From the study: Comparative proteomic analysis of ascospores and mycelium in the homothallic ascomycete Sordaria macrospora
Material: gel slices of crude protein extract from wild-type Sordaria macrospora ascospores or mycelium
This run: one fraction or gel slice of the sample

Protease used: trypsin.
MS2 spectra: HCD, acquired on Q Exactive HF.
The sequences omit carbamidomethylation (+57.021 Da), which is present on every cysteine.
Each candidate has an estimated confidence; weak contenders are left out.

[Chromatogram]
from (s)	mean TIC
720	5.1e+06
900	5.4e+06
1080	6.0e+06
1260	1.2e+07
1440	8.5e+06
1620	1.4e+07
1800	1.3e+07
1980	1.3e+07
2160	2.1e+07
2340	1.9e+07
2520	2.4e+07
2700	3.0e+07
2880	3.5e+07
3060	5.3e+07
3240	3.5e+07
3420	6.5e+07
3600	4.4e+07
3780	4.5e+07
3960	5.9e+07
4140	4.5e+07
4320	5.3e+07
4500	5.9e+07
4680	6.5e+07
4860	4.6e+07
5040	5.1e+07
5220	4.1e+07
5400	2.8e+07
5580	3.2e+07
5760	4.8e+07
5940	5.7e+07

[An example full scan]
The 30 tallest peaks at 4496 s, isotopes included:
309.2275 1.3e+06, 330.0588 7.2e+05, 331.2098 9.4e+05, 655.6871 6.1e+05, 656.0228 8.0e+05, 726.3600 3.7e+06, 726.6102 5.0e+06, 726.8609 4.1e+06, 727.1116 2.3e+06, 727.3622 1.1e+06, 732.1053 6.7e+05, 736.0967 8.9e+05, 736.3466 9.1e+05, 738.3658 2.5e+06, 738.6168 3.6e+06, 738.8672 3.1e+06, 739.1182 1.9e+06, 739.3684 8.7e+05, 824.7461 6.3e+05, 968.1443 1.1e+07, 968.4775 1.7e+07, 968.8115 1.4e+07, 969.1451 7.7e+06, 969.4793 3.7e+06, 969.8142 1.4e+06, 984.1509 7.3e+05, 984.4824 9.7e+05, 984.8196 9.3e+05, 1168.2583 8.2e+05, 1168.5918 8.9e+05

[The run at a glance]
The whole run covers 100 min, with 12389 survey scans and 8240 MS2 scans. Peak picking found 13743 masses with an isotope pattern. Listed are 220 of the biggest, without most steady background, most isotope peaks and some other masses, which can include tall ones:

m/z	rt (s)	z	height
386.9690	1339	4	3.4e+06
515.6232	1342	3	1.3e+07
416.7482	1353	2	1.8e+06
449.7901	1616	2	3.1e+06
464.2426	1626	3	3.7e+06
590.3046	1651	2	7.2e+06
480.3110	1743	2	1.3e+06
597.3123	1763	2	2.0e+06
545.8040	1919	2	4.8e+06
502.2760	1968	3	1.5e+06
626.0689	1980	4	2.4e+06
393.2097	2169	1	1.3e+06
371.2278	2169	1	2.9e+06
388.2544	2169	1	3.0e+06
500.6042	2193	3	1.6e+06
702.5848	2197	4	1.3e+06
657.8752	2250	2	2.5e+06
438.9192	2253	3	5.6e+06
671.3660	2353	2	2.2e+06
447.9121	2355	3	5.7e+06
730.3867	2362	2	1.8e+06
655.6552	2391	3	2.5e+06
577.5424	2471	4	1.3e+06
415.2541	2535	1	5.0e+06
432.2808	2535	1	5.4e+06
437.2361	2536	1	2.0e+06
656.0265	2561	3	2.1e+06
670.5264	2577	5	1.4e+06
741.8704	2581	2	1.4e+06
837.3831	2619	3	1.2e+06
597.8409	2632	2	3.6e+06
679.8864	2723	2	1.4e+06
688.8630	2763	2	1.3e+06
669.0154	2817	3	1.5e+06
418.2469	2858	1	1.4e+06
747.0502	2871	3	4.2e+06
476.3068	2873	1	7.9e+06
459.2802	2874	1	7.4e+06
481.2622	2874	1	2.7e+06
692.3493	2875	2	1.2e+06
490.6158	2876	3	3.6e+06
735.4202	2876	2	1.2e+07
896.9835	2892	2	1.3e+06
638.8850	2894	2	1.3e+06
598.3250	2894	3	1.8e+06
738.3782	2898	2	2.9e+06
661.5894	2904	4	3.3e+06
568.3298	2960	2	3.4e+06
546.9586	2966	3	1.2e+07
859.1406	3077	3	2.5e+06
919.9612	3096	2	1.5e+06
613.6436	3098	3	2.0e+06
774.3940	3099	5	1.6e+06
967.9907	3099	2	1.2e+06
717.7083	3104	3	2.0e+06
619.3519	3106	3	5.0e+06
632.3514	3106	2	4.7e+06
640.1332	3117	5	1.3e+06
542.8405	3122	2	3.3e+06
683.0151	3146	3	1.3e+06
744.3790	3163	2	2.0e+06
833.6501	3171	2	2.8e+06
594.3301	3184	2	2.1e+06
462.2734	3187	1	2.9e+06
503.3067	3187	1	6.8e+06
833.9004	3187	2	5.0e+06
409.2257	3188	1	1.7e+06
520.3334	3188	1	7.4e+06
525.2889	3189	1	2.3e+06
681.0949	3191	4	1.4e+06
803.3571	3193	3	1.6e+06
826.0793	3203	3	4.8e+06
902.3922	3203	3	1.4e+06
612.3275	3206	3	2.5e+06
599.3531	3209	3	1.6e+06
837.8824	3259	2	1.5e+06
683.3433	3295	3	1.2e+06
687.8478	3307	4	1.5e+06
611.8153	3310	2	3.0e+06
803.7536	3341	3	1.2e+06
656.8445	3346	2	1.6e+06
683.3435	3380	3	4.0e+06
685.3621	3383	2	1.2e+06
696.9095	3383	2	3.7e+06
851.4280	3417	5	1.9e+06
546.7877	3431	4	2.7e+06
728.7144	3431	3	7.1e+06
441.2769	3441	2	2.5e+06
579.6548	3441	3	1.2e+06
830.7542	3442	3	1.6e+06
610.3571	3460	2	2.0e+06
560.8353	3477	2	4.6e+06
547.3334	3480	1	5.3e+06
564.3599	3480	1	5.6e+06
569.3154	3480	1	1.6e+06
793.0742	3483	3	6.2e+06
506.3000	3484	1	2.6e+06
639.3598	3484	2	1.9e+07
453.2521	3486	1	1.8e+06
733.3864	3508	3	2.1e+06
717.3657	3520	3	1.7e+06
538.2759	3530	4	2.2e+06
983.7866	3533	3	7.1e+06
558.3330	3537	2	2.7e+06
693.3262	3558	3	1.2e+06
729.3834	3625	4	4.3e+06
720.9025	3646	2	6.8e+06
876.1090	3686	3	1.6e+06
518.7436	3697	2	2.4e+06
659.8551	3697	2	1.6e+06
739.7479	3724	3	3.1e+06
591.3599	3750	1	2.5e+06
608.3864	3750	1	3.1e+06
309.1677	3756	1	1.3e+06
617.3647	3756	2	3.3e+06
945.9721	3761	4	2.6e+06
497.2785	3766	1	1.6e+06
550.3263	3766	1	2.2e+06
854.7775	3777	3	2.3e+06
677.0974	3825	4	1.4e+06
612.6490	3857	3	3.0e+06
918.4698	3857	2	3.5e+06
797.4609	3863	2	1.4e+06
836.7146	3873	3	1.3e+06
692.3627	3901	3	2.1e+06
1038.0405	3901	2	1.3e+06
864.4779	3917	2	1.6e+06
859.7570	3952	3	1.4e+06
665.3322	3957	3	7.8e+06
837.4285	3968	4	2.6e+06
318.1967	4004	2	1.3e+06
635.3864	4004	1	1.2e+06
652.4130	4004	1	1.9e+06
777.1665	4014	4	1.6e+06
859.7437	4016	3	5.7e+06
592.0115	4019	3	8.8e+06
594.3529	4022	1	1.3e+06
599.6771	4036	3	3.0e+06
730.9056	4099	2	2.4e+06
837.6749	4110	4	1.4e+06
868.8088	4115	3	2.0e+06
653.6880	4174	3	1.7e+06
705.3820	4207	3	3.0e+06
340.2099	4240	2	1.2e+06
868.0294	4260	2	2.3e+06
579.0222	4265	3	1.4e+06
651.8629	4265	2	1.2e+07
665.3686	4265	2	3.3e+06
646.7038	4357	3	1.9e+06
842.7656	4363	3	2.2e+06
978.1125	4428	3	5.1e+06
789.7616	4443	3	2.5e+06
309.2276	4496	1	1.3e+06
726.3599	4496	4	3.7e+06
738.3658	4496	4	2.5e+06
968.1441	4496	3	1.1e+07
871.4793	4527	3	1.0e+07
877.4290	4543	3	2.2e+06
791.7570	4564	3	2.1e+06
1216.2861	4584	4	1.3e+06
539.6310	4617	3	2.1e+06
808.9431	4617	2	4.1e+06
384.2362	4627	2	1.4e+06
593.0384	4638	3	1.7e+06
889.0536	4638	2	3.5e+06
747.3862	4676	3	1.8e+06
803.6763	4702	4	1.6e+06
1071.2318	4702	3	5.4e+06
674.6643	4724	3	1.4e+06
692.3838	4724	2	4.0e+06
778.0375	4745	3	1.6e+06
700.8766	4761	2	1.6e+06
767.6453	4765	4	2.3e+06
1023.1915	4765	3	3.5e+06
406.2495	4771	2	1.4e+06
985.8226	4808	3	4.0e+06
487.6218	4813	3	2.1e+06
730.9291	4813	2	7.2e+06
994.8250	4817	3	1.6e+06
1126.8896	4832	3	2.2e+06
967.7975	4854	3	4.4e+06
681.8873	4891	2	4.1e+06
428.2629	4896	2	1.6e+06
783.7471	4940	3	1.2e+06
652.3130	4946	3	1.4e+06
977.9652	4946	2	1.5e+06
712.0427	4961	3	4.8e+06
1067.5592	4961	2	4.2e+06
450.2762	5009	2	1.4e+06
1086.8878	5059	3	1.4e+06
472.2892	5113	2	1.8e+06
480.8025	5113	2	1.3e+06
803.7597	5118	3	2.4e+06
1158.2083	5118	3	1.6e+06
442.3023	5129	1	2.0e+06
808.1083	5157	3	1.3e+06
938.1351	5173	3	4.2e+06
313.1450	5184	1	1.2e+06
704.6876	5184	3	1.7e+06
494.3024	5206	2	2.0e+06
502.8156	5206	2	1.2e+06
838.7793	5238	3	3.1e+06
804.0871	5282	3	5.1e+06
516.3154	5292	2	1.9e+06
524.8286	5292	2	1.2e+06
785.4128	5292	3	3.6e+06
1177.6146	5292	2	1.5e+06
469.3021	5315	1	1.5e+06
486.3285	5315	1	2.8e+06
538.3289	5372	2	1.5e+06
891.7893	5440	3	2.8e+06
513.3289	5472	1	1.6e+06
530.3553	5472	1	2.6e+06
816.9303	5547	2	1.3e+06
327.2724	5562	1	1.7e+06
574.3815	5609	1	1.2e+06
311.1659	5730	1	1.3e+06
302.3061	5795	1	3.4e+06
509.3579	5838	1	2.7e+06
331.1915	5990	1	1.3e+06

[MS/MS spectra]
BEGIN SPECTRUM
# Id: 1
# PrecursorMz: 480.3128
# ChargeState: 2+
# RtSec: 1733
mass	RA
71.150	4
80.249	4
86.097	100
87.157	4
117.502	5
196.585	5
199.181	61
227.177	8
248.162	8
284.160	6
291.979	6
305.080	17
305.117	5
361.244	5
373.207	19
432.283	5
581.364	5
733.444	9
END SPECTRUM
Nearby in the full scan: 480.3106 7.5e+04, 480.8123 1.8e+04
Identified fragments: 86.097: L/I immonium | 199.181: a2 | 227.177: b2 | 248.162: y2 | 361.244: y3 | 373.207: internal TTVA | 432.283: y4 | 581.364: b6-H2O | 733.444: y7
Matches:
1. LLTTVAITK 98%
Source protein: Curved DNA-binding protein (SMACR_01860, A0A8S8ZYR5)

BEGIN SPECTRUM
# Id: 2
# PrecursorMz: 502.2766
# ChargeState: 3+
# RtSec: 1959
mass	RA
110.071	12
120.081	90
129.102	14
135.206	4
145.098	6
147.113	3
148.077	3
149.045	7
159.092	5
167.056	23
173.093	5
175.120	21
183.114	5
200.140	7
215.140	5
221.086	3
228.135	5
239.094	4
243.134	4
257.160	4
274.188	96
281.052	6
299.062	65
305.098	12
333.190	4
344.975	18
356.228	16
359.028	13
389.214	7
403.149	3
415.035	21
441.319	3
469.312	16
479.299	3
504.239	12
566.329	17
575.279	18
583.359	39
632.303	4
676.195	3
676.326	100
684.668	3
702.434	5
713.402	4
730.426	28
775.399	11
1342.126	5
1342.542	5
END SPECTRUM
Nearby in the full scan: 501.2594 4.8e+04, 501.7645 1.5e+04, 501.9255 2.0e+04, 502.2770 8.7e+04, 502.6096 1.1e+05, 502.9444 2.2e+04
Identified fragments: 120.081: F immonium | 145.098: internal TA-CO | 173.093: internal TA | 175.120: y1 | 200.140: internal IN-CO | 228.135: internal IN | 257.160: y2-NH3 | 274.188: y2 | 356.228: b4 | 389.214: y3 | 403.149: internal TADD | 441.319: a5 | 469.312: b5 | 504.239: y4 | 566.329: b6-NH3 | 575.279: y5 | 583.359: b6 | 676.326: y6 | 702.434: a7 | 713.402: b7-NH3 | 730.426: b7 | 775.399: y7
Matches:
1. KGVAINFVTADDVR 99%
Source protein: ATP-dependent RNA helicase eIF4A (SMACR_00367, A0A8S8ZRD4)

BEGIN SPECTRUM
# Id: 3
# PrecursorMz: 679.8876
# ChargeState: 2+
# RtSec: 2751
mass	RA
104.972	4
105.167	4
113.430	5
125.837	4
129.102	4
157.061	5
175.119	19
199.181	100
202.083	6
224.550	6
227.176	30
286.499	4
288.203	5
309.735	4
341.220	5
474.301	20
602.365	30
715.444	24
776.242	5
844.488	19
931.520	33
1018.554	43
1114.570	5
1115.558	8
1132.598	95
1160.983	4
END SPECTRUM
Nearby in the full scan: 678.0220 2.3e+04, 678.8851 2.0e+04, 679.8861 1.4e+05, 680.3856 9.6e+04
Identified fragments: 175.119: y1 | 199.181: a2 | 202.083: internal NS | 227.176: b2 | 288.203: y2 | 341.220: b3 | 474.301: y4 | 602.365: y5 | 715.444: y6 | 844.488: y7 | 931.520: y8 | 1018.554: y9 | 1115.558: y10-NH3 | 1132.598: y10
Matches:
1. LINSSEIQSVLR 99%
Source protein: Large ribosomal subunit protein uL4 C-terminal domain-containing protein (SMACR_02606, A0A8S9A057)

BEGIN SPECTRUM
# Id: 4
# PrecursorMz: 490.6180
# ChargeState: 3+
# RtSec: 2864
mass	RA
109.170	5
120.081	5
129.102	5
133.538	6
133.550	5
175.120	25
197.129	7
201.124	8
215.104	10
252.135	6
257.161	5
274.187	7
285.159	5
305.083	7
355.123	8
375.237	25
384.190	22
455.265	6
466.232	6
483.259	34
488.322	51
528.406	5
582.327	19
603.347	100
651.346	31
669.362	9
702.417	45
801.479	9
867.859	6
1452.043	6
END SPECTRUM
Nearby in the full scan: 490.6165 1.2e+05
Identified fragments: 175.120: y1 | 197.129: b2 | 201.124: internal TV | 215.104: internal VD | 257.161: y2-NH3 | 274.187: y2 | 285.159: internal ANV | 375.237: y3 | 384.190: internal PTAN | 455.265: a5 | 466.232: b5-NH3 | 483.259: b5 | 488.322: y4 | 582.327: b6 | 603.347: y5 | 651.346: b7-H2O | 669.362: b7 | 702.417: y6 | 801.479: y7
Matches:
1. VPTANVSVVDLTVR 99%
Source protein: Glyceraldehyde-3-phosphate dehydrogenase (GPD, Q8WZN0)

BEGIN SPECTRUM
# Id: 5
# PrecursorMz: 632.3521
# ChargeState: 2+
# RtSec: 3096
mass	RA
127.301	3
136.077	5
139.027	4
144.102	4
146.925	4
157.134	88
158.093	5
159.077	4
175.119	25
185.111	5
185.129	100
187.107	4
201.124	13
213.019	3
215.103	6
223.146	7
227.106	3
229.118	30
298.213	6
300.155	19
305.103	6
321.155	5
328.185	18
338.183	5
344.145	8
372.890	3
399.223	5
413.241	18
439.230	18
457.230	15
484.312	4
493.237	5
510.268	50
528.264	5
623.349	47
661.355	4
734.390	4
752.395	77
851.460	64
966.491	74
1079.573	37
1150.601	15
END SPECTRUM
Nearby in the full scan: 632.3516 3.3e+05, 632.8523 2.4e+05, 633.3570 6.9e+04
Identified fragments: 136.077: Y immonium | 157.134: a2 | 158.093: y1-NH3 | 175.119: y1 | 185.129: b2 | 187.107: internal DV-CO | 201.124: internal LD-CO | 215.103: internal DV | 229.118: internal LD | 298.213: b3 | 300.155: internal ALD | 321.155: y2-NH3 | 328.185: internal LDV | 338.183: y2 | 344.145: internal DVE | 399.223: internal ALDV | 413.241: b4 | 439.230: y3 | 457.230: internal LDVE | 493.237: y4-NH3 | 510.268: y4 | 623.349: y5 | 734.390: y6-H2O | 752.395: y6 | 851.460: y7 | 966.491: y8 | 1079.573: y9 | 1150.601: y10
Matches:
1. LALDVEIATYR 99%
Source protein: Keratin, type II cytoskeletal 2 epidermal (KRT2, P35908, Homo sapiens) (or a close relative), a common contaminant

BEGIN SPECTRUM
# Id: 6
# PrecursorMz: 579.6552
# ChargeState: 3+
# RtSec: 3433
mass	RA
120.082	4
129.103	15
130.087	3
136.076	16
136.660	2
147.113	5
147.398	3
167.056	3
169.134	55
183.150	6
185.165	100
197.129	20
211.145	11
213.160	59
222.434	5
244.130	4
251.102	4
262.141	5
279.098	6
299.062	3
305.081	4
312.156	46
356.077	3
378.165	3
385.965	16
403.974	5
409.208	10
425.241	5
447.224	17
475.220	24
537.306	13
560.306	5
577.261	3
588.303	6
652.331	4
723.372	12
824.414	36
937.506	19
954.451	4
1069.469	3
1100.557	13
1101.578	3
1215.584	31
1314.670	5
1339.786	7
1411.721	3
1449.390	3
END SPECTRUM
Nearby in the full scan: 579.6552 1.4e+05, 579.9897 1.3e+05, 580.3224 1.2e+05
Identified fragments: 120.082: F immonium | 129.103: y1-H2O | 130.087: y1-NH3 | 136.076: Y immonium | 147.113: y1 | 169.134: internal PV-CO | 183.150: internal LP-CO | 185.165: a2 | 197.129: internal PV | 211.145: internal LP | 213.160: b2 | 244.130: y2-H2O | 251.102: internal DY-CO | 262.141: y2 | 279.098: internal DY | 312.156: internal PVD | 378.165: internal VDY | 409.208: y3 | 425.241: internal LPVD | 475.220: internal PVDY | 537.306: y4 | 588.303: internal PVDYI | 652.331: y5 | 723.372: y6 | 824.414: y7 | 937.506: y8 | 1100.557: y9 | 1215.584: y10 | 1314.670: y11 | 1411.721: y12
Matches:
1. IVLPVDYITADKFDK 99%
Source protein: Phosphoglycerate kinase (SMACR_03048, A0A8S8ZW14)

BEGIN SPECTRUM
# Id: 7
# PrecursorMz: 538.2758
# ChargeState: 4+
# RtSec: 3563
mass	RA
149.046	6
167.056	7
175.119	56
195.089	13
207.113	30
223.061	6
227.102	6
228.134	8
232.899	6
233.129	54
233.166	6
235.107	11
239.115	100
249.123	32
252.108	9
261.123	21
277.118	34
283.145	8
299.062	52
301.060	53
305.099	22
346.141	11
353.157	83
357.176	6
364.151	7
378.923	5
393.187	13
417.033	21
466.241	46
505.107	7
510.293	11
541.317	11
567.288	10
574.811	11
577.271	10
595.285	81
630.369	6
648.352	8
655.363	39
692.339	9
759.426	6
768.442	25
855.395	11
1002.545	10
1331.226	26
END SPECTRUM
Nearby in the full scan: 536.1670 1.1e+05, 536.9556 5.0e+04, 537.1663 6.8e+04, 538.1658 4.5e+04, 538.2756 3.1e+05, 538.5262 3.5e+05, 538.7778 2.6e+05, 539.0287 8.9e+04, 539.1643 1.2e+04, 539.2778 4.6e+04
Identified fragments: 175.119: y1 | 207.113: internal SF-CO | 227.102: internal EP | 228.134: internal NL | 233.129: internal PY-CO | 235.107: internal SF | 239.115: b2 | 249.123: internal FE-CO | 252.108: internal HN | 261.123: internal PY | 277.118: internal FE | 346.141: internal FES-H2O | 353.157: b3 | 357.176: internal NLE | 364.151: internal FES | 466.241: b4 | 510.293: y8++ | 541.317: y4-NH3 | 567.288: a5 | 574.811: y9++ | 577.271: b5-H2O | 595.285: b5 | 648.352: y10++ | 655.363: y5-NH3 | 692.339: b6 | 768.442: y6-NH3 | 855.395: b7 | 1002.545: y8-NH3
Matches:
1. THNLEPYFESFINNLRR 99%
Source protein: Keratin, type II cytoskeletal 1 (KRT1, P04264, Homo sapiens) (or a close relative), a common contaminant

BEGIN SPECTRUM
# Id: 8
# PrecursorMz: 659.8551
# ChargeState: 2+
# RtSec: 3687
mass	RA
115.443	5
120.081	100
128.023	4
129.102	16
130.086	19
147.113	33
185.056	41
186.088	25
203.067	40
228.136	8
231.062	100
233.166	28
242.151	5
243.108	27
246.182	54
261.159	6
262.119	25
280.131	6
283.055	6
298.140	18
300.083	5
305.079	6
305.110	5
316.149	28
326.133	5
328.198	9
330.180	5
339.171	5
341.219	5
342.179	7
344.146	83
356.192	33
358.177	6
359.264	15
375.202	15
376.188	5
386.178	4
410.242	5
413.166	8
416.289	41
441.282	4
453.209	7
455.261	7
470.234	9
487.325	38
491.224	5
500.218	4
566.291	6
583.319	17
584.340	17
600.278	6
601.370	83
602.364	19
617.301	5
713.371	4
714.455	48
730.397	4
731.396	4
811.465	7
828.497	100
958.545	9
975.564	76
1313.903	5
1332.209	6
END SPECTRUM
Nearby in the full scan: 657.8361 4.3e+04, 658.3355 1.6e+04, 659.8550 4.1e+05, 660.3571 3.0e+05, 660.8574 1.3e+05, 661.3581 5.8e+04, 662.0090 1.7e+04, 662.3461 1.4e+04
Identified fragments: 120.081: F immonium | 129.102: y1-H2O | 130.086: y1-NH3 | 147.113: y1 | 186.088: internal NA | 203.067: a2 | 228.136: internal NI | 231.062: b2 | 233.166: internal LF-CO | 242.151: internal AGI | 243.108: internal NAG | 246.182: y2 | 261.159: internal LF | 262.119: internal FN | 316.149: a3 | 326.133: b3-H2O | 341.219: internal AGIV | 342.179: internal NIN | 344.146: b3 | 356.192: internal INAG | 359.264: y3 | 375.202: internal LFN | 376.188: internal DLF | 416.289: y4 | 487.325: y5 | 584.340: y6-NH3 | 601.370: y6 | 714.455: y7 | 811.465: y8-NH3 | 828.497: y8 | 958.545: y9-NH3 | 975.564: y9
Matches:
1. DDLFNINAGIVK 99%
Source protein: Malate dehydrogenase (SMACR_07106, A0A8S8ZPP0)

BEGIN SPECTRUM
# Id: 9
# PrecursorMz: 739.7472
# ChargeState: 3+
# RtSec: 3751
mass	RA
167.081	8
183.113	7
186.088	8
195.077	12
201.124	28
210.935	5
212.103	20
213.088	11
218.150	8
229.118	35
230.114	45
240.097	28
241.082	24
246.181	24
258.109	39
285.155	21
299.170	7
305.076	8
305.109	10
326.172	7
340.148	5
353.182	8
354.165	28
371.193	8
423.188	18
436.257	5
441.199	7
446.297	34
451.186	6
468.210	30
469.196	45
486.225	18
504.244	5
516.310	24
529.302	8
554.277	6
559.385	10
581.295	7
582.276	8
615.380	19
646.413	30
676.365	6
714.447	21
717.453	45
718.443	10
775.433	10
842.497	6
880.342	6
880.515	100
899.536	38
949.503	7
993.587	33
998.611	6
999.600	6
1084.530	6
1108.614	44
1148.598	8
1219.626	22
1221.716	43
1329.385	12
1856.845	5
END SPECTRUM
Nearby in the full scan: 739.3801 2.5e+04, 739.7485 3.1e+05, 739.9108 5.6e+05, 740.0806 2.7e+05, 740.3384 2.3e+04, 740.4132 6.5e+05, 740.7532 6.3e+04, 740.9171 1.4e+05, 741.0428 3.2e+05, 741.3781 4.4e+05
Identified fragments: 201.124: y2-NH3 | 218.150: y2 | 516.310: y5 | 529.302: b5 | 615.380: y6 | 676.365: b6 | 714.447: y7 | 775.433: b7 | 842.497: y8 | 899.536: y9 | 949.503: b9 | 998.611: y10 | 1148.598: b12 | 1219.626: b13
Matches:
1. KGETIFVSSAAGAVGQVVGQIAK 99%
Source protein: Dehydrogenase FUB6 (SMACR_05844, A0A8S8ZIN7)

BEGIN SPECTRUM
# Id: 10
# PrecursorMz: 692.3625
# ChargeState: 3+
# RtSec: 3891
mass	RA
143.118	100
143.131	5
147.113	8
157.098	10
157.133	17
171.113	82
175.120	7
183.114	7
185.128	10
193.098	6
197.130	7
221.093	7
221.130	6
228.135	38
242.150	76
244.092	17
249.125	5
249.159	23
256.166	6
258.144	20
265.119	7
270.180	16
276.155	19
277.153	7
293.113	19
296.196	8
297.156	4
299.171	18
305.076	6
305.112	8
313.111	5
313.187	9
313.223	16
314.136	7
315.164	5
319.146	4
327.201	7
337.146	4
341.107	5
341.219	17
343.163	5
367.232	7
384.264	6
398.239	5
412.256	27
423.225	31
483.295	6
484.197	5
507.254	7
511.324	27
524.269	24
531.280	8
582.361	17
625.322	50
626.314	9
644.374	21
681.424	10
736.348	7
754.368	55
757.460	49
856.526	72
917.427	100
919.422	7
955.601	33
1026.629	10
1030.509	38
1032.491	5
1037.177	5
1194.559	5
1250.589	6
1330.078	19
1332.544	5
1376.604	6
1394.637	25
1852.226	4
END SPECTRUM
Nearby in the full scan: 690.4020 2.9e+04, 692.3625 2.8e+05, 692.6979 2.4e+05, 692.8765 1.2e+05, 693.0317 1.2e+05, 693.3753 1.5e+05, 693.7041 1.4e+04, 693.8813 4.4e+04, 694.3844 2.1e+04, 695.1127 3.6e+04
Identified fragments: 143.118: a2 | 147.113: y1 | 157.098: internal GV | 157.133: internal AL-CO | 171.113: b2 | 185.128: internal AL | 193.098: internal GY-CO | 221.093: internal GY | 221.130: internal TF-CO | 228.135: internal GVA | 242.150: b3 | 249.125: internal TF | 249.159: internal YL-CO | 258.144: y2-H2O | 265.119: internal YE-CO | 270.180: internal LGV | 276.155: y2 | 277.153: internal YL | 293.113: internal YE | 315.164: internal AVGS | 327.201: internal GVAV | 341.219: internal VALG | 384.264: a5 | 412.256: b5 | 423.225: y3 | 507.254: y4-NH3 | 511.324: b6 | 524.269: y4 | 582.361: b7 | 625.322: y5 | 681.424: b8 | 736.348: y6-H2O | 754.368: y6 | 917.427: y7 | 1030.509: y8 | 1250.589: y10 | 1394.637: y12
Matches:
1. AVALGVAVGSGYLYETTFEK 99%
Source protein: Ketol-acid reductoisomerase, mitochondrial (SMACR_03111, A0A8S8ZUD5)

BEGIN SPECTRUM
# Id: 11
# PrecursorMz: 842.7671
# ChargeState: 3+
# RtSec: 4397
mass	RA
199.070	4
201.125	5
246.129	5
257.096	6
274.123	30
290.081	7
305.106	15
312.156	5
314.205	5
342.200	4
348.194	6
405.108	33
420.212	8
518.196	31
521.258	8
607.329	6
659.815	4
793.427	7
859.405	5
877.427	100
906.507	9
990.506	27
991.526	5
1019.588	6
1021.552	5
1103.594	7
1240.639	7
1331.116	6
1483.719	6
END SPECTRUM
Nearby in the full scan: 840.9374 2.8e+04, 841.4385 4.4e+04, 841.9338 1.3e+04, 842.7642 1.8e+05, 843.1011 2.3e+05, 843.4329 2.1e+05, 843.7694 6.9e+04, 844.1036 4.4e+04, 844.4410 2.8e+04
Identified fragments: 201.125: internal LS | 246.129: a2 | 274.123: b2 | 290.081: internal CE | 342.200: internal DIL | 405.108: internal CED | 420.212: y4 | 518.196: b4 | 521.258: y5 | 859.405: y9-H2O | 877.427: y9 | 990.506: y10 | 1103.594: y11 | 1240.639: y12 | 1483.719: y14
Matches:
1. ICEDILSVLDQHLIPSATTGESK 90%
Source protein: 14-3-3 domain-containing protein (SMACR_00625, A0A8S8ZRF9)

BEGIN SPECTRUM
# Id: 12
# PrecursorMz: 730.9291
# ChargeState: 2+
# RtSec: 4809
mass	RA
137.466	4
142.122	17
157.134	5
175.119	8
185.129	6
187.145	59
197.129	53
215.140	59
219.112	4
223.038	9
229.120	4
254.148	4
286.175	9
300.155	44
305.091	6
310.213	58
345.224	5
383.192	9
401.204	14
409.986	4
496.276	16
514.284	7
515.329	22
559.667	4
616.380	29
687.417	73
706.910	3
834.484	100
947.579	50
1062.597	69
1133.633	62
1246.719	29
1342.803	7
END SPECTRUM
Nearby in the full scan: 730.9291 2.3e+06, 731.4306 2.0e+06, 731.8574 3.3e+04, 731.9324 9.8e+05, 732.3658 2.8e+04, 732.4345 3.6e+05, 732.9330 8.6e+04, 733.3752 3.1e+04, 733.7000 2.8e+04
Identified fragments: 157.134: internal LA-CO | 175.119: y1 | 185.129: internal LA | 187.145: a2 | 197.129: b2-H2O | 215.140: b2 | 219.112: internal FA | 229.120: internal DL | 286.175: internal TLA | 300.155: internal LAD | 310.213: b3-H2O | 345.224: y3 | 401.204: internal TLAD | 496.276: b5-H2O | 514.284: b5 | 515.329: y5 | 616.380: y6 | 687.417: y7 | 834.484: y8 | 947.579: y9 | 1062.597: y10 | 1133.633: y11 | 1246.719: y12
Matches:
1. ITLADLFATGIVAR 99%
Source protein: Uncharacterized protein (SMACR_02671, A0A8S9A356)

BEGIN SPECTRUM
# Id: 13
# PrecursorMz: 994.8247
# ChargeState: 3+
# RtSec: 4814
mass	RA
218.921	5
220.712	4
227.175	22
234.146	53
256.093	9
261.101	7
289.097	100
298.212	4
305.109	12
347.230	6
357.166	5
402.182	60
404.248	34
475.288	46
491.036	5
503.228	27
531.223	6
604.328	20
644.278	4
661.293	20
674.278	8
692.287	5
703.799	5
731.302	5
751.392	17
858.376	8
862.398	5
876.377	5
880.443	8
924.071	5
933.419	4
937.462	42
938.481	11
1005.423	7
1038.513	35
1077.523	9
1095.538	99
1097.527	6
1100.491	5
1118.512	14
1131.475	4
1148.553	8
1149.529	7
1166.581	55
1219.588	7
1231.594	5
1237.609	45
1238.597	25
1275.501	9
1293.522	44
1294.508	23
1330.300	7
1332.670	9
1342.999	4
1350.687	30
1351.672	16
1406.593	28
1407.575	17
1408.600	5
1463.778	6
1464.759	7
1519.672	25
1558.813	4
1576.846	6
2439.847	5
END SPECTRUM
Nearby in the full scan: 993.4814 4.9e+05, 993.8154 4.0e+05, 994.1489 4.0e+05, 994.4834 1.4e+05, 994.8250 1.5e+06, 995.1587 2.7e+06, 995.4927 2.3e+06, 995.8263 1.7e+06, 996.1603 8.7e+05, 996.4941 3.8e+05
Identified fragments: 227.175: internal IL | 234.146: y2 | 261.101: a2 | 289.097: b2 | 298.212: internal AIL | 347.230: y3 | 402.182: b3 | 404.248: y4 | 475.288: y5 | 503.228: b4 | 604.328: y6 | 644.278: b6-NH3 | 661.293: b6 | 731.302: b7-NH3 | 751.392: y7 | 858.376: b8-H2O | 876.377: b8 | 880.443: y8 | 937.462: y9 | 1038.513: y10 | 1077.523: y11-H2O | 1095.538: y11 | 1148.553: y12-H2O | 1149.529: y12-NH3 | 1166.581: y12 | 1219.588: y13-H2O | 1231.594: y25-H2O++ | 1237.609: y13 | 1275.501: b12-H2O | 1293.522: b12 | 1332.670: y14-H2O | 1350.687: y14 | 1406.593: b13 | 1463.778: y15 | 1519.672: b14 | 1576.846: y16
Matches:
1. (+43.01)-NMITGTSQADCAILIIAAGTGEFEAGISK 85%
Source protein: Elongation factor 1-alpha (TEF, Q09069)

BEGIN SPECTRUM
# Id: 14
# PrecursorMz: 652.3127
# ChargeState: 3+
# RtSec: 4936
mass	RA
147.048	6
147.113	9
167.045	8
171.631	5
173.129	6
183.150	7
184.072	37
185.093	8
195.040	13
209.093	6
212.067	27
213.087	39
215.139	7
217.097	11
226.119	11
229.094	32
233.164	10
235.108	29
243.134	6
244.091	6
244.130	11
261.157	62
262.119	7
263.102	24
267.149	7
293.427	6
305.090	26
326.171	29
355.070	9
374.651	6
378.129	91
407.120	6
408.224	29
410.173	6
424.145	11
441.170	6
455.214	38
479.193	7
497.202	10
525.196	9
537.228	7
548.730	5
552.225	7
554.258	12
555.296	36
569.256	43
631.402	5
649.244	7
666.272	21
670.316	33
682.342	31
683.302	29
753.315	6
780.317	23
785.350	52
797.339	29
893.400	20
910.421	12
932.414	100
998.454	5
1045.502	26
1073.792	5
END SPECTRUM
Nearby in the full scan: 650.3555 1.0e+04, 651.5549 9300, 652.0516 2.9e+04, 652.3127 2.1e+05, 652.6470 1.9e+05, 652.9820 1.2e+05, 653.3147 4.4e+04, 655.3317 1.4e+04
Identified fragments: 147.113: y1 | 185.093: internal PD-CO | 212.067: b2-NH3 | 213.087: internal PD | 215.139: internal LE-CO | 229.094: b2 | 235.108: internal FD-CO | 243.134: internal LE | 244.091: internal EN | 244.130: y2-NH3 | 261.157: y2 | 262.119: internal FN | 263.102: internal FD | 326.171: internal PDL | 378.129: internal FDD | 408.224: y3 | 410.173: internal DFF | 424.145: b4-NH3 | 441.170: b4 | 455.214: internal PDLE | 525.196: internal FDDF | 537.228: b5-NH3 | 554.258: b5 | 555.296: y4 | 569.256: internal PDLEN | 666.272: b6-NH3 | 670.316: y5 | 682.342: internal PDLENL | 683.302: b6 | 780.317: b7-NH3 | 785.350: y6 | 797.339: b7 | 893.400: b8-NH3 | 910.421: b8 | 932.414: y7 | 1045.502: y8
Matches:
1. NNPDLENLLFDDFFNK 99%
Source protein: 6-phosphogluconate dehydrogenase, decarboxylating (SMACR_02832, A0A8S9A005)

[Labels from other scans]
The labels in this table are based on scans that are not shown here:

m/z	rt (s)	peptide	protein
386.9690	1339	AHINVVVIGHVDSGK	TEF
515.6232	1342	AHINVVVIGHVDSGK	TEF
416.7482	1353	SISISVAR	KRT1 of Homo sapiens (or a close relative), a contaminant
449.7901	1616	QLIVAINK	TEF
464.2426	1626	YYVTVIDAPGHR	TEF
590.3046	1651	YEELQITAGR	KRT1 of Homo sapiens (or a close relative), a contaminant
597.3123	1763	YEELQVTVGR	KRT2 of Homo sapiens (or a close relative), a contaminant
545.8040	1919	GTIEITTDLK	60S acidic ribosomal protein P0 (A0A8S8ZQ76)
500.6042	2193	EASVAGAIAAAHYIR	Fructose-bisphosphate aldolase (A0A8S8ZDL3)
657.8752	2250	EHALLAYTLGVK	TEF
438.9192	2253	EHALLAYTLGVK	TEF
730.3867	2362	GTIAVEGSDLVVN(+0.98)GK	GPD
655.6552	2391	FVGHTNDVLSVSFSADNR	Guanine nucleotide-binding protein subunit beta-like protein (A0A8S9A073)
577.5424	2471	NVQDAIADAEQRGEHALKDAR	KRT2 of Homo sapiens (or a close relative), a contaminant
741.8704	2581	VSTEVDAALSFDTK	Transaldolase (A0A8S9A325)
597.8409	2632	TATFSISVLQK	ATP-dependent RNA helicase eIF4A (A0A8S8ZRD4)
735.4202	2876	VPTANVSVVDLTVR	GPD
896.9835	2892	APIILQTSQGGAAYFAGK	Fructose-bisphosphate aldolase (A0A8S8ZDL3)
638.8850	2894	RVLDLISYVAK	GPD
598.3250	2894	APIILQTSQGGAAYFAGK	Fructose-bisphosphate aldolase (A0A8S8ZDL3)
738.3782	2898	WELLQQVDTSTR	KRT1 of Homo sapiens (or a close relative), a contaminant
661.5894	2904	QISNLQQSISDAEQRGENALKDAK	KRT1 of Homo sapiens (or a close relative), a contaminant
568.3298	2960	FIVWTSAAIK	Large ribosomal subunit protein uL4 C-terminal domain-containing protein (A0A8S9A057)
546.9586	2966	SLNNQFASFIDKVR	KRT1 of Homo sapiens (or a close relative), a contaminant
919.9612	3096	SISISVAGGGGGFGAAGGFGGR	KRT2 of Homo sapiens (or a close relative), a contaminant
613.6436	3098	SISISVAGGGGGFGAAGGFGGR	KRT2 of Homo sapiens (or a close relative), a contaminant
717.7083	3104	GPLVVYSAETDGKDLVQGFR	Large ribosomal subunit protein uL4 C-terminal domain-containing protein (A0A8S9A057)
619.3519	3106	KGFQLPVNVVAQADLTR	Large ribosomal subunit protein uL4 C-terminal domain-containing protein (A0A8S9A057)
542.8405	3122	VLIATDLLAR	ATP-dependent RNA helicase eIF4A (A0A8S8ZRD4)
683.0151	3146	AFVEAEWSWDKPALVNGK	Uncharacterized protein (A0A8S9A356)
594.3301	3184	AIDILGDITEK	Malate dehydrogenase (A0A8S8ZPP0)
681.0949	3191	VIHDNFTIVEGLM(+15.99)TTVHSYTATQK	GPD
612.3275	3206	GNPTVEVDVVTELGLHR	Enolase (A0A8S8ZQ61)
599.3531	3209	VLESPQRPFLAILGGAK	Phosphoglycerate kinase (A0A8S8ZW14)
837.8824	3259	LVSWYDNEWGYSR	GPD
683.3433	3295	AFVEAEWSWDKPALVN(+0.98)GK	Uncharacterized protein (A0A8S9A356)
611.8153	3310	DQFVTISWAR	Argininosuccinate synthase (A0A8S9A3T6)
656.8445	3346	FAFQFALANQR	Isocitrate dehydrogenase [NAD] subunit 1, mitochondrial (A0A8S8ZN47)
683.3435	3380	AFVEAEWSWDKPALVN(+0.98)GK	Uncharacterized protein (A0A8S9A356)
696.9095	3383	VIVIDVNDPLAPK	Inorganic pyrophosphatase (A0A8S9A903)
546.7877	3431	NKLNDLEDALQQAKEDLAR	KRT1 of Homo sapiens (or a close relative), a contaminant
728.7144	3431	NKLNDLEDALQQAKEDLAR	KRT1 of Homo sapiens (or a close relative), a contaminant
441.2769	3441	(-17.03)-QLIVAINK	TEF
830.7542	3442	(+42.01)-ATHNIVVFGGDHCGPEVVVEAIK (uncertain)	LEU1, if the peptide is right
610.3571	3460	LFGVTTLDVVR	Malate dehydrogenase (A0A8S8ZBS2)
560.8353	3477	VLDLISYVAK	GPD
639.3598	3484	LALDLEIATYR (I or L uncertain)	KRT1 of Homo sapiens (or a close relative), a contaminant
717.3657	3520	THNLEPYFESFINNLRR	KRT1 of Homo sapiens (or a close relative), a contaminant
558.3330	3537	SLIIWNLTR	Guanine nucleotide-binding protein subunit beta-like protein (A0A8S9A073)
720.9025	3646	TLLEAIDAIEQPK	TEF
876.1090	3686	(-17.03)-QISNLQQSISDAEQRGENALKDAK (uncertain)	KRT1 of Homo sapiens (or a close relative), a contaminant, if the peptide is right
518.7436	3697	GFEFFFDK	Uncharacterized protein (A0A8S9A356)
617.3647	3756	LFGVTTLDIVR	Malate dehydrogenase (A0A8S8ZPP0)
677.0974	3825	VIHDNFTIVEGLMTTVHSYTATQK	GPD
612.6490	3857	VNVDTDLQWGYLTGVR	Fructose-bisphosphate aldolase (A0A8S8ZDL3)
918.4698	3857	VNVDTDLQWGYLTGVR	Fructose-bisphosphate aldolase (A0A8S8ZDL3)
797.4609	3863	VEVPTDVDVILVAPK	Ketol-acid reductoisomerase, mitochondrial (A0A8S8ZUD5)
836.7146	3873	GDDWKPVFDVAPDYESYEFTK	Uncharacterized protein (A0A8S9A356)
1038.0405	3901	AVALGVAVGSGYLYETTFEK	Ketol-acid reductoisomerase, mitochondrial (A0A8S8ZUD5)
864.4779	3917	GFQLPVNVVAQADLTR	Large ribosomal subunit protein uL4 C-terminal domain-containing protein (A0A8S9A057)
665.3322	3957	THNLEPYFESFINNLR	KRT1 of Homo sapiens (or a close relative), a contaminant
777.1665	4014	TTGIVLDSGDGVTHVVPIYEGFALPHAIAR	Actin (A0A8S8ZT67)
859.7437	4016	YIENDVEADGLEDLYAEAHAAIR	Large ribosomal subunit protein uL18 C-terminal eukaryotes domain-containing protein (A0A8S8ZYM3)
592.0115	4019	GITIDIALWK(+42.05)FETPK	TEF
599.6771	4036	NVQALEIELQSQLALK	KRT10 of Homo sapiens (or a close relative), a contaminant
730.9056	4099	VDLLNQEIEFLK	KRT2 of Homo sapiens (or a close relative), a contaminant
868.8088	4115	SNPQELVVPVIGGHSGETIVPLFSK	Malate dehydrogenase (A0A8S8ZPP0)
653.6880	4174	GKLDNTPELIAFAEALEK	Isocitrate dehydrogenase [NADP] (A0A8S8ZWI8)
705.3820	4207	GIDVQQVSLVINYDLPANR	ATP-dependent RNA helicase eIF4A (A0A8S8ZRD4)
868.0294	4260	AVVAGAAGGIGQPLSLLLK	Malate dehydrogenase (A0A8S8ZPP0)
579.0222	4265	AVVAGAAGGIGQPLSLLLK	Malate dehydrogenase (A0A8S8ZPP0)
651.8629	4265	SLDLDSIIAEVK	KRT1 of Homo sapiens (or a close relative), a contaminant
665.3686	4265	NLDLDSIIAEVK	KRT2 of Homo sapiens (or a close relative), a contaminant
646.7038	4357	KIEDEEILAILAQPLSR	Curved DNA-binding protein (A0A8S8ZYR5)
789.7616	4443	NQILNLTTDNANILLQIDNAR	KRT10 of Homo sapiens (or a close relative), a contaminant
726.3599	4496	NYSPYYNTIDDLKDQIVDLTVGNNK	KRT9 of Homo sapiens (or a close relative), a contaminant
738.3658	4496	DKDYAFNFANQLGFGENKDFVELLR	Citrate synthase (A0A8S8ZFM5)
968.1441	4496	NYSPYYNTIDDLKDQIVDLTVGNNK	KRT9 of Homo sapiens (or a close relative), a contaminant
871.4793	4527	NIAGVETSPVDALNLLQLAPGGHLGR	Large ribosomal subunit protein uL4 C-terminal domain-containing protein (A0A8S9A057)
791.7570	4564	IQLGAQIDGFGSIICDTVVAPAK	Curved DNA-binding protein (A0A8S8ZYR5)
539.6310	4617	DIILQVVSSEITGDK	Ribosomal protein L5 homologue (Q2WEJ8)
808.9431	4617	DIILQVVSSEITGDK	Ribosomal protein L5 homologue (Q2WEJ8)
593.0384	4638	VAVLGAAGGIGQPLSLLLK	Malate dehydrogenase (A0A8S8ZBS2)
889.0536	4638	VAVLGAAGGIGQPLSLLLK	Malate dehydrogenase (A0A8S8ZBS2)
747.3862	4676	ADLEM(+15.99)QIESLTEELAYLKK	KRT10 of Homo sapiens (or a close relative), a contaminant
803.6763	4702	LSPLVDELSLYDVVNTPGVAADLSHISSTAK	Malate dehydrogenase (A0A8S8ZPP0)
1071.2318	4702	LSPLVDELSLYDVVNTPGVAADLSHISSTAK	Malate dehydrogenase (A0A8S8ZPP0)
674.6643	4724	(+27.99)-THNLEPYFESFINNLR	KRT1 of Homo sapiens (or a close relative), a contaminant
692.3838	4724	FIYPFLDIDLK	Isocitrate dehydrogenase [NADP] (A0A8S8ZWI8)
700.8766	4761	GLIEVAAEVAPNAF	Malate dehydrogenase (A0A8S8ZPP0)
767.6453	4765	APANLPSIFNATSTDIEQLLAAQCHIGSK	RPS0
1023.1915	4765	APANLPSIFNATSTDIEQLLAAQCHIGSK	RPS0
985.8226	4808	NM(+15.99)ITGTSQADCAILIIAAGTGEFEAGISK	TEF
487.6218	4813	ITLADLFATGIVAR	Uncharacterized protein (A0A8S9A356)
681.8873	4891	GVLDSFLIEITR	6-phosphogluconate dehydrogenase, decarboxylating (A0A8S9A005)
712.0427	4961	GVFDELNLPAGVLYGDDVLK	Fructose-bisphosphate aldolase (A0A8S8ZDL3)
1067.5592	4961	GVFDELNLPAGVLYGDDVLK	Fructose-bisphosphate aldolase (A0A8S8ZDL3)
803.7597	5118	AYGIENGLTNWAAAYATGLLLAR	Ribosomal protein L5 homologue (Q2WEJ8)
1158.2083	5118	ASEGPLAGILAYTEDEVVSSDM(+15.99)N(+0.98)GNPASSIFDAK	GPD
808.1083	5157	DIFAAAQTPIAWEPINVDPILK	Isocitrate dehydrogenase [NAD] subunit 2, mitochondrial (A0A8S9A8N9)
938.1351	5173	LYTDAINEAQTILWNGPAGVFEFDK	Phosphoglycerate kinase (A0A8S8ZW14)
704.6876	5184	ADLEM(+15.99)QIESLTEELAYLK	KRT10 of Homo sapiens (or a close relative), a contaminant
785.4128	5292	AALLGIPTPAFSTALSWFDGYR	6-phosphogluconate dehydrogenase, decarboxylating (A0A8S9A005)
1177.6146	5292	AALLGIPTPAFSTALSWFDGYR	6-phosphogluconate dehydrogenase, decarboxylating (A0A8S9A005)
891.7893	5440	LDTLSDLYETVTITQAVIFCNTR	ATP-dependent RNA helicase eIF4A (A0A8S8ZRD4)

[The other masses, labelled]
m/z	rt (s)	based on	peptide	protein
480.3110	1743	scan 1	LLTTVAITK	Curved DNA-binding protein (A0A8S8ZYR5)
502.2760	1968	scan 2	KGVAINFVTADDVR	ATP-dependent RNA helicase eIF4A (A0A8S8ZRD4)
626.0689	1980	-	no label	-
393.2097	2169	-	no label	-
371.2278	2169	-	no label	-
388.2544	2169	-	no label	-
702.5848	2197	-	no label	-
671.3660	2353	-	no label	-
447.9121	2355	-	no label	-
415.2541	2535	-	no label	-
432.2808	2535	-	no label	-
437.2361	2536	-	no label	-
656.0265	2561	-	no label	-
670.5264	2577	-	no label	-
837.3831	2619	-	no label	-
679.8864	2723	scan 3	LINSSEIQSVLR	Large ribosomal subunit protein uL4 C-terminal domain-containing protein (A0A8S9A057)
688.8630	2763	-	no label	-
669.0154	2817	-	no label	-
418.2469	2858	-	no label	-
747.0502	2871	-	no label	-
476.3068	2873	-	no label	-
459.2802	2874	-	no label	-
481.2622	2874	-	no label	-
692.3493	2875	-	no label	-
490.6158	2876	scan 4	VPTANVSVVDLTVR	GPD
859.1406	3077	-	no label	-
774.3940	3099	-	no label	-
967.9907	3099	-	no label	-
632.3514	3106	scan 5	LALDVEIATYR	KRT2 of Homo sapiens (or a close relative), a contaminant
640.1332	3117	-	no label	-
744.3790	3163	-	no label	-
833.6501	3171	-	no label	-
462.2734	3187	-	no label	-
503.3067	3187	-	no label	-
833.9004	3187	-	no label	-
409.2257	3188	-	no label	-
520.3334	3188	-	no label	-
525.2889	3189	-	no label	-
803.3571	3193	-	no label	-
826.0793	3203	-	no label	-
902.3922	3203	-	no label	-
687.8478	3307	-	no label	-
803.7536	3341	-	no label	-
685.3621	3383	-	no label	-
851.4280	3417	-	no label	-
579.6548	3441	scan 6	IVLPVDYITADKFDK	Phosphoglycerate kinase (A0A8S8ZW14)
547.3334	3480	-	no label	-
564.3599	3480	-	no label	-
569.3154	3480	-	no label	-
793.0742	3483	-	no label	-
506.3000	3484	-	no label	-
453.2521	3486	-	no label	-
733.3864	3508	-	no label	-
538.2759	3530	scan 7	THNLEPYFESFINNLRR	KRT1 of Homo sapiens (or a close relative), a contaminant
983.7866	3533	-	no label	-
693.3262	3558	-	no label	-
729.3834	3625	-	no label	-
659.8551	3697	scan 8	DDLFNINAGIVK	Malate dehydrogenase (A0A8S8ZPP0)
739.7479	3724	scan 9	KGETIFVSSAAGAVGQVVGQIAK	Dehydrogenase FUB6 (A0A8S8ZIN7)
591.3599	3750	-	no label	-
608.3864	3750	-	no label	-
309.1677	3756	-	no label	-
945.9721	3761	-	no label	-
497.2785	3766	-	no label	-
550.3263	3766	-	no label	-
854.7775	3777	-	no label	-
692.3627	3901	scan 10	AVALGVAVGSGYLYETTFEK	Ketol-acid reductoisomerase, mitochondrial (A0A8S8ZUD5)
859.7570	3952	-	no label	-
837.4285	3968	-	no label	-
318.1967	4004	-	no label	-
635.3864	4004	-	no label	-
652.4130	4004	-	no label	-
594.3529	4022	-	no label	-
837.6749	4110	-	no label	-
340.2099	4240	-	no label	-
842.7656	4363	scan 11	ICEDILSVLDQHLIPSATTGESK	14-3-3 domain-containing protein (A0A8S8ZRF9)
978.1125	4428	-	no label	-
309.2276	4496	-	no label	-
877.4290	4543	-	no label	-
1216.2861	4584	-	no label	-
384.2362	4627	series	likely a PEG-type polymer or detergent, one of a series 44.026 Da apart in neutral mass	-
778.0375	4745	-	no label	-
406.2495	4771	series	likely a PEG-type polymer or detergent, one of a series 44.026 Da apart in neutral mass	-
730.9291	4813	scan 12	ITLADLFATGIVAR	Uncharacterized protein (A0A8S9A356)
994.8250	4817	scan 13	(+43.01)-NMITGTSQADCAILIIAAGTGEFEAGISK	TEF
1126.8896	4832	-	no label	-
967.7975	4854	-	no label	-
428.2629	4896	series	likely a PEG-type polymer or detergent, one of a series 44.026 Da apart in neutral mass	-
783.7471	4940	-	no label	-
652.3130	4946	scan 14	NNPDLENLLFDDFFNK	6-phosphogluconate dehydrogenase, decarboxylating (A0A8S9A005)
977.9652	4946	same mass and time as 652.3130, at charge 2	NNPDLENLLFDDFFNK	6-phosphogluconate dehydrogenase, decarboxylating (A0A8S9A005)
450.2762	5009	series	likely a PEG-type polymer or detergent, one of a series 44.026 Da apart in neutral mass	-
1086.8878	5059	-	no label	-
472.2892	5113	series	likely a PEG-type polymer or detergent, one of a series 44.026 Da apart in neutral mass	-
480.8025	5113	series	likely a PEG-type polymer or detergent, one of a series 44.026 Da apart in neutral mass	-
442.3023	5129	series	likely a PEG-type polymer or detergent, one of a series 44.026 Da apart in neutral mass	-
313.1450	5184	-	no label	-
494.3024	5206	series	likely a PEG-type polymer or detergent, one of a series 44.026 Da apart in neutral mass	-
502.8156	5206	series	likely a PEG-type polymer or detergent, one of a series 44.026 Da apart in neutral mass	-
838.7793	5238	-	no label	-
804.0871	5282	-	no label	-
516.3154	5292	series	likely a PEG-type polymer or detergent, one of a series 44.026 Da apart in neutral mass	-
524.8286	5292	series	likely a PEG-type polymer or detergent, one of a series 44.026 Da apart in neutral mass	-
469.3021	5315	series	likely a PEG-type polymer or detergent, one of a series 44.026 Da apart in neutral mass	-
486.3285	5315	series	likely a PEG-type polymer or detergent, one of a series 44.026 Da apart in neutral mass	-
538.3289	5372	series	likely a PEG-type polymer or detergent, one of a series 44.026 Da apart in neutral mass	-
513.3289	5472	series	likely a PEG-type polymer or detergent, one of a series 44.026 Da apart in neutral mass	-
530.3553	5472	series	likely a PEG-type polymer or detergent, one of a series 44.026 Da apart in neutral mass	-
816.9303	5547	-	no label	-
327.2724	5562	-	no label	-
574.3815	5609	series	likely a PEG-type polymer or detergent, one of a series 44.026 Da apart in neutral mass	-
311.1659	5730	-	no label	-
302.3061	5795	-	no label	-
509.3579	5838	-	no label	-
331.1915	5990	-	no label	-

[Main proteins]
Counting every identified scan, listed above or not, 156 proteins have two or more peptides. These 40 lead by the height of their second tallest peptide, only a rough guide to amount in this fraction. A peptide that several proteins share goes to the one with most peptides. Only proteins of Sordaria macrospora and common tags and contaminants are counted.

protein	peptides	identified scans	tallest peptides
Keratin, type II cytoskeletal 1 (KRT1, P04264, Homo sapiens), a common contaminant	28	83	1.9e+07 1.2e+07 1.2e+07
Elongation factor 1-alpha (TEF, Q09069)	21	71	1.3e+07 8.8e+06 6.8e+06
Keratin, type I cytoskeletal 9 (KRT9, P35527, Homo sapiens), a common contaminant	16	24	1.1e+07 5.3e+06 1.1e+06
Large ribosomal subunit protein uL4 C-terminal domain-containing protein (SMACR_02606, A0A8S9A057)	12	34	1.0e+07 5.0e+06 3.4e+06
Glyceraldehyde-3-phosphate dehydrogenase (GPD, Q8WZN0)	11	48	1.2e+07 4.6e+06 1.8e+06
Uncharacterized protein (SMACR_02671, A0A8S9A356)	19	33	7.2e+06 4.0e+06 2.4e+06
6-phosphogluconate dehydrogenase, decarboxylating (SMACR_02832, A0A8S9A005)	11	16	4.1e+06 3.6e+06 1.4e+06
Fructose-bisphosphate aldolase (SMACR_08213, A0A8S8ZDL3)	14	32	4.8e+06 3.5e+06 1.8e+06
Keratin, type II cytoskeletal 2 epidermal (KRT2, P35908, Homo sapiens), a common contaminant	22	40	4.7e+06 3.3e+06 2.6e+06
ATP-dependent RNA helicase eIF4A (SMACR_00367, A0A8S8ZRD4)	12	28	3.6e+06 3.3e+06 3.0e+06
Keratin, type I cytoskeletal 10 (KRT10, P13645, Homo sapiens), a common contaminant	21	51	3.0e+06 2.5e+06 1.8e+06
Citrate synthase (SMACR_02401, A0A8S8ZFM5)	19	43	3.5e+06 2.5e+06 9.7e+05
Guanine nucleotide-binding protein subunit beta-like protein (SMACR_07639, A0A8S9A073)	15	30	2.7e+06 2.5e+06 1.1e+06
Ribosomal protein L5 homologue (smu4331, Q2WEJ8)	5	16	4.1e+06 2.4e+06 7.3e+05
Malate dehydrogenase (SMACR_07106, A0A8S8ZPP0)	15	27	3.3e+06 2.3e+06 2.1e+06
Ketol-acid reductoisomerase, mitochondrial (SMACR_03111, A0A8S8ZUD5)	12	21	2.3e+06 2.1e+06 1.4e+06
60S acidic ribosomal protein P0 (SMACR_00356, A0A8S8ZQ76)	8	18	4.8e+06 2.1e+06 1.3e+06
Malate dehydrogenase (SMACR_08400, A0A8S8ZBS2)	14	17	3.5e+06 2.0e+06 8.9e+05
Curved DNA-binding protein (SMACR_01860, A0A8S8ZYR5)	11	24	2.1e+06 1.9e+06 1.3e+06
Isocitrate dehydrogenase [NADP] (SMACR_06282, A0A8S8ZWI8)	12	18	4.0e+06 1.7e+06 1.1e+06
Phosphoglycerate kinase (SMACR_03048, A0A8S8ZW14)	13	22	4.2e+06 1.6e+06 1.6e+06
Adenosylhomocysteinase (SMACR_03032, A0A8S8ZTV9)	11	20	1.4e+06 1.2e+06 9.4e+05
Enolase (SMACR_00379, A0A8S8ZQ61)	8	13	2.5e+06 1.1e+06 6.9e+05
Small ribosomal subunit protein uS2 (RPS0, A0A8S8ZKC6)	8	11	3.5e+06 1.1e+06 6.7e+05
Trypsin (P00761, Sus scrofa), a common contaminant	7	8	5.2e+06 1.1e+06 8.8e+05
Argininosuccinate synthase (SMACR_05724, A0A8S9A3T6)	7	8	3.0e+06 1.1e+06 6.4e+05
Dehydrogenase FUB6 (SMACR_05844, A0A8S8ZIN7)	8	12	3.1e+06 1.0e+06 7.8e+05
Inorganic pyrophosphatase (SMACR_00229, A0A8S9A903)	9	24	3.7e+06 9.3e+05 6.0e+05
3-isopropylmalate dehydrogenase (LEU1, Q6TWC4)	8	8	1.6e+06 9.3e+05 4.3e+05
40S ribosomal protein S3 (SMACR_01921, A0A8S8ZF38)	6	9	1.0e+06 9.1e+05 8.2e+05
Transaldolase (SMACR_05032, A0A8S9A325)	8	12	1.4e+06 8.5e+05 5.1e+05
Obg-like ATPase 1 (SMACR_04940, A0A8S8ZFH1)	12	14	8.5e+05 7.8e+05 4.7e+05
Aspartate aminotransferase (SMACR_08142, A0A8S8ZH96)	7	7	8.6e+05 7.5e+05 2.4e+05
Isocitrate dehydrogenase [NAD] subunit 1, mitochondrial (SMACR_01458, A0A8S8ZN47)	7	9	1.6e+06 7.4e+05 4.2e+05
Actin (SMACR_04416, A0A8S8ZT67)	6	9	1.6e+06 7.4e+05 6.3e+05
Large ribosomal subunit protein uL18 C-terminal eukaryotes domain-containing protein (SMACR_05557, A0A8S8ZYM3)	5	8	5.7e+06 6.8e+05 2.0e+05
Keratin, type I cytoskeletal 14 (KRT14, P02533, Homo sapiens), a common contaminant	6	8	7.0e+05 6.3e+05 1.6e+05
adenosine kinase (SMACR_08849, A0A8S8ZX77)	6	9	6.8e+05 6.2e+05 2.8e+05
Isocitrate dehydrogenase [NAD] subunit 2, mitochondrial (SMACR_00855, A0A8S9A8N9)	6	8	1.3e+06 6.0e+05 5.8e+05
Large ribosomal subunit protein uL3 (SMACR_04198, A0A8S8ZHN6)	10	15	1.6e+06 5.9e+05 5.8e+05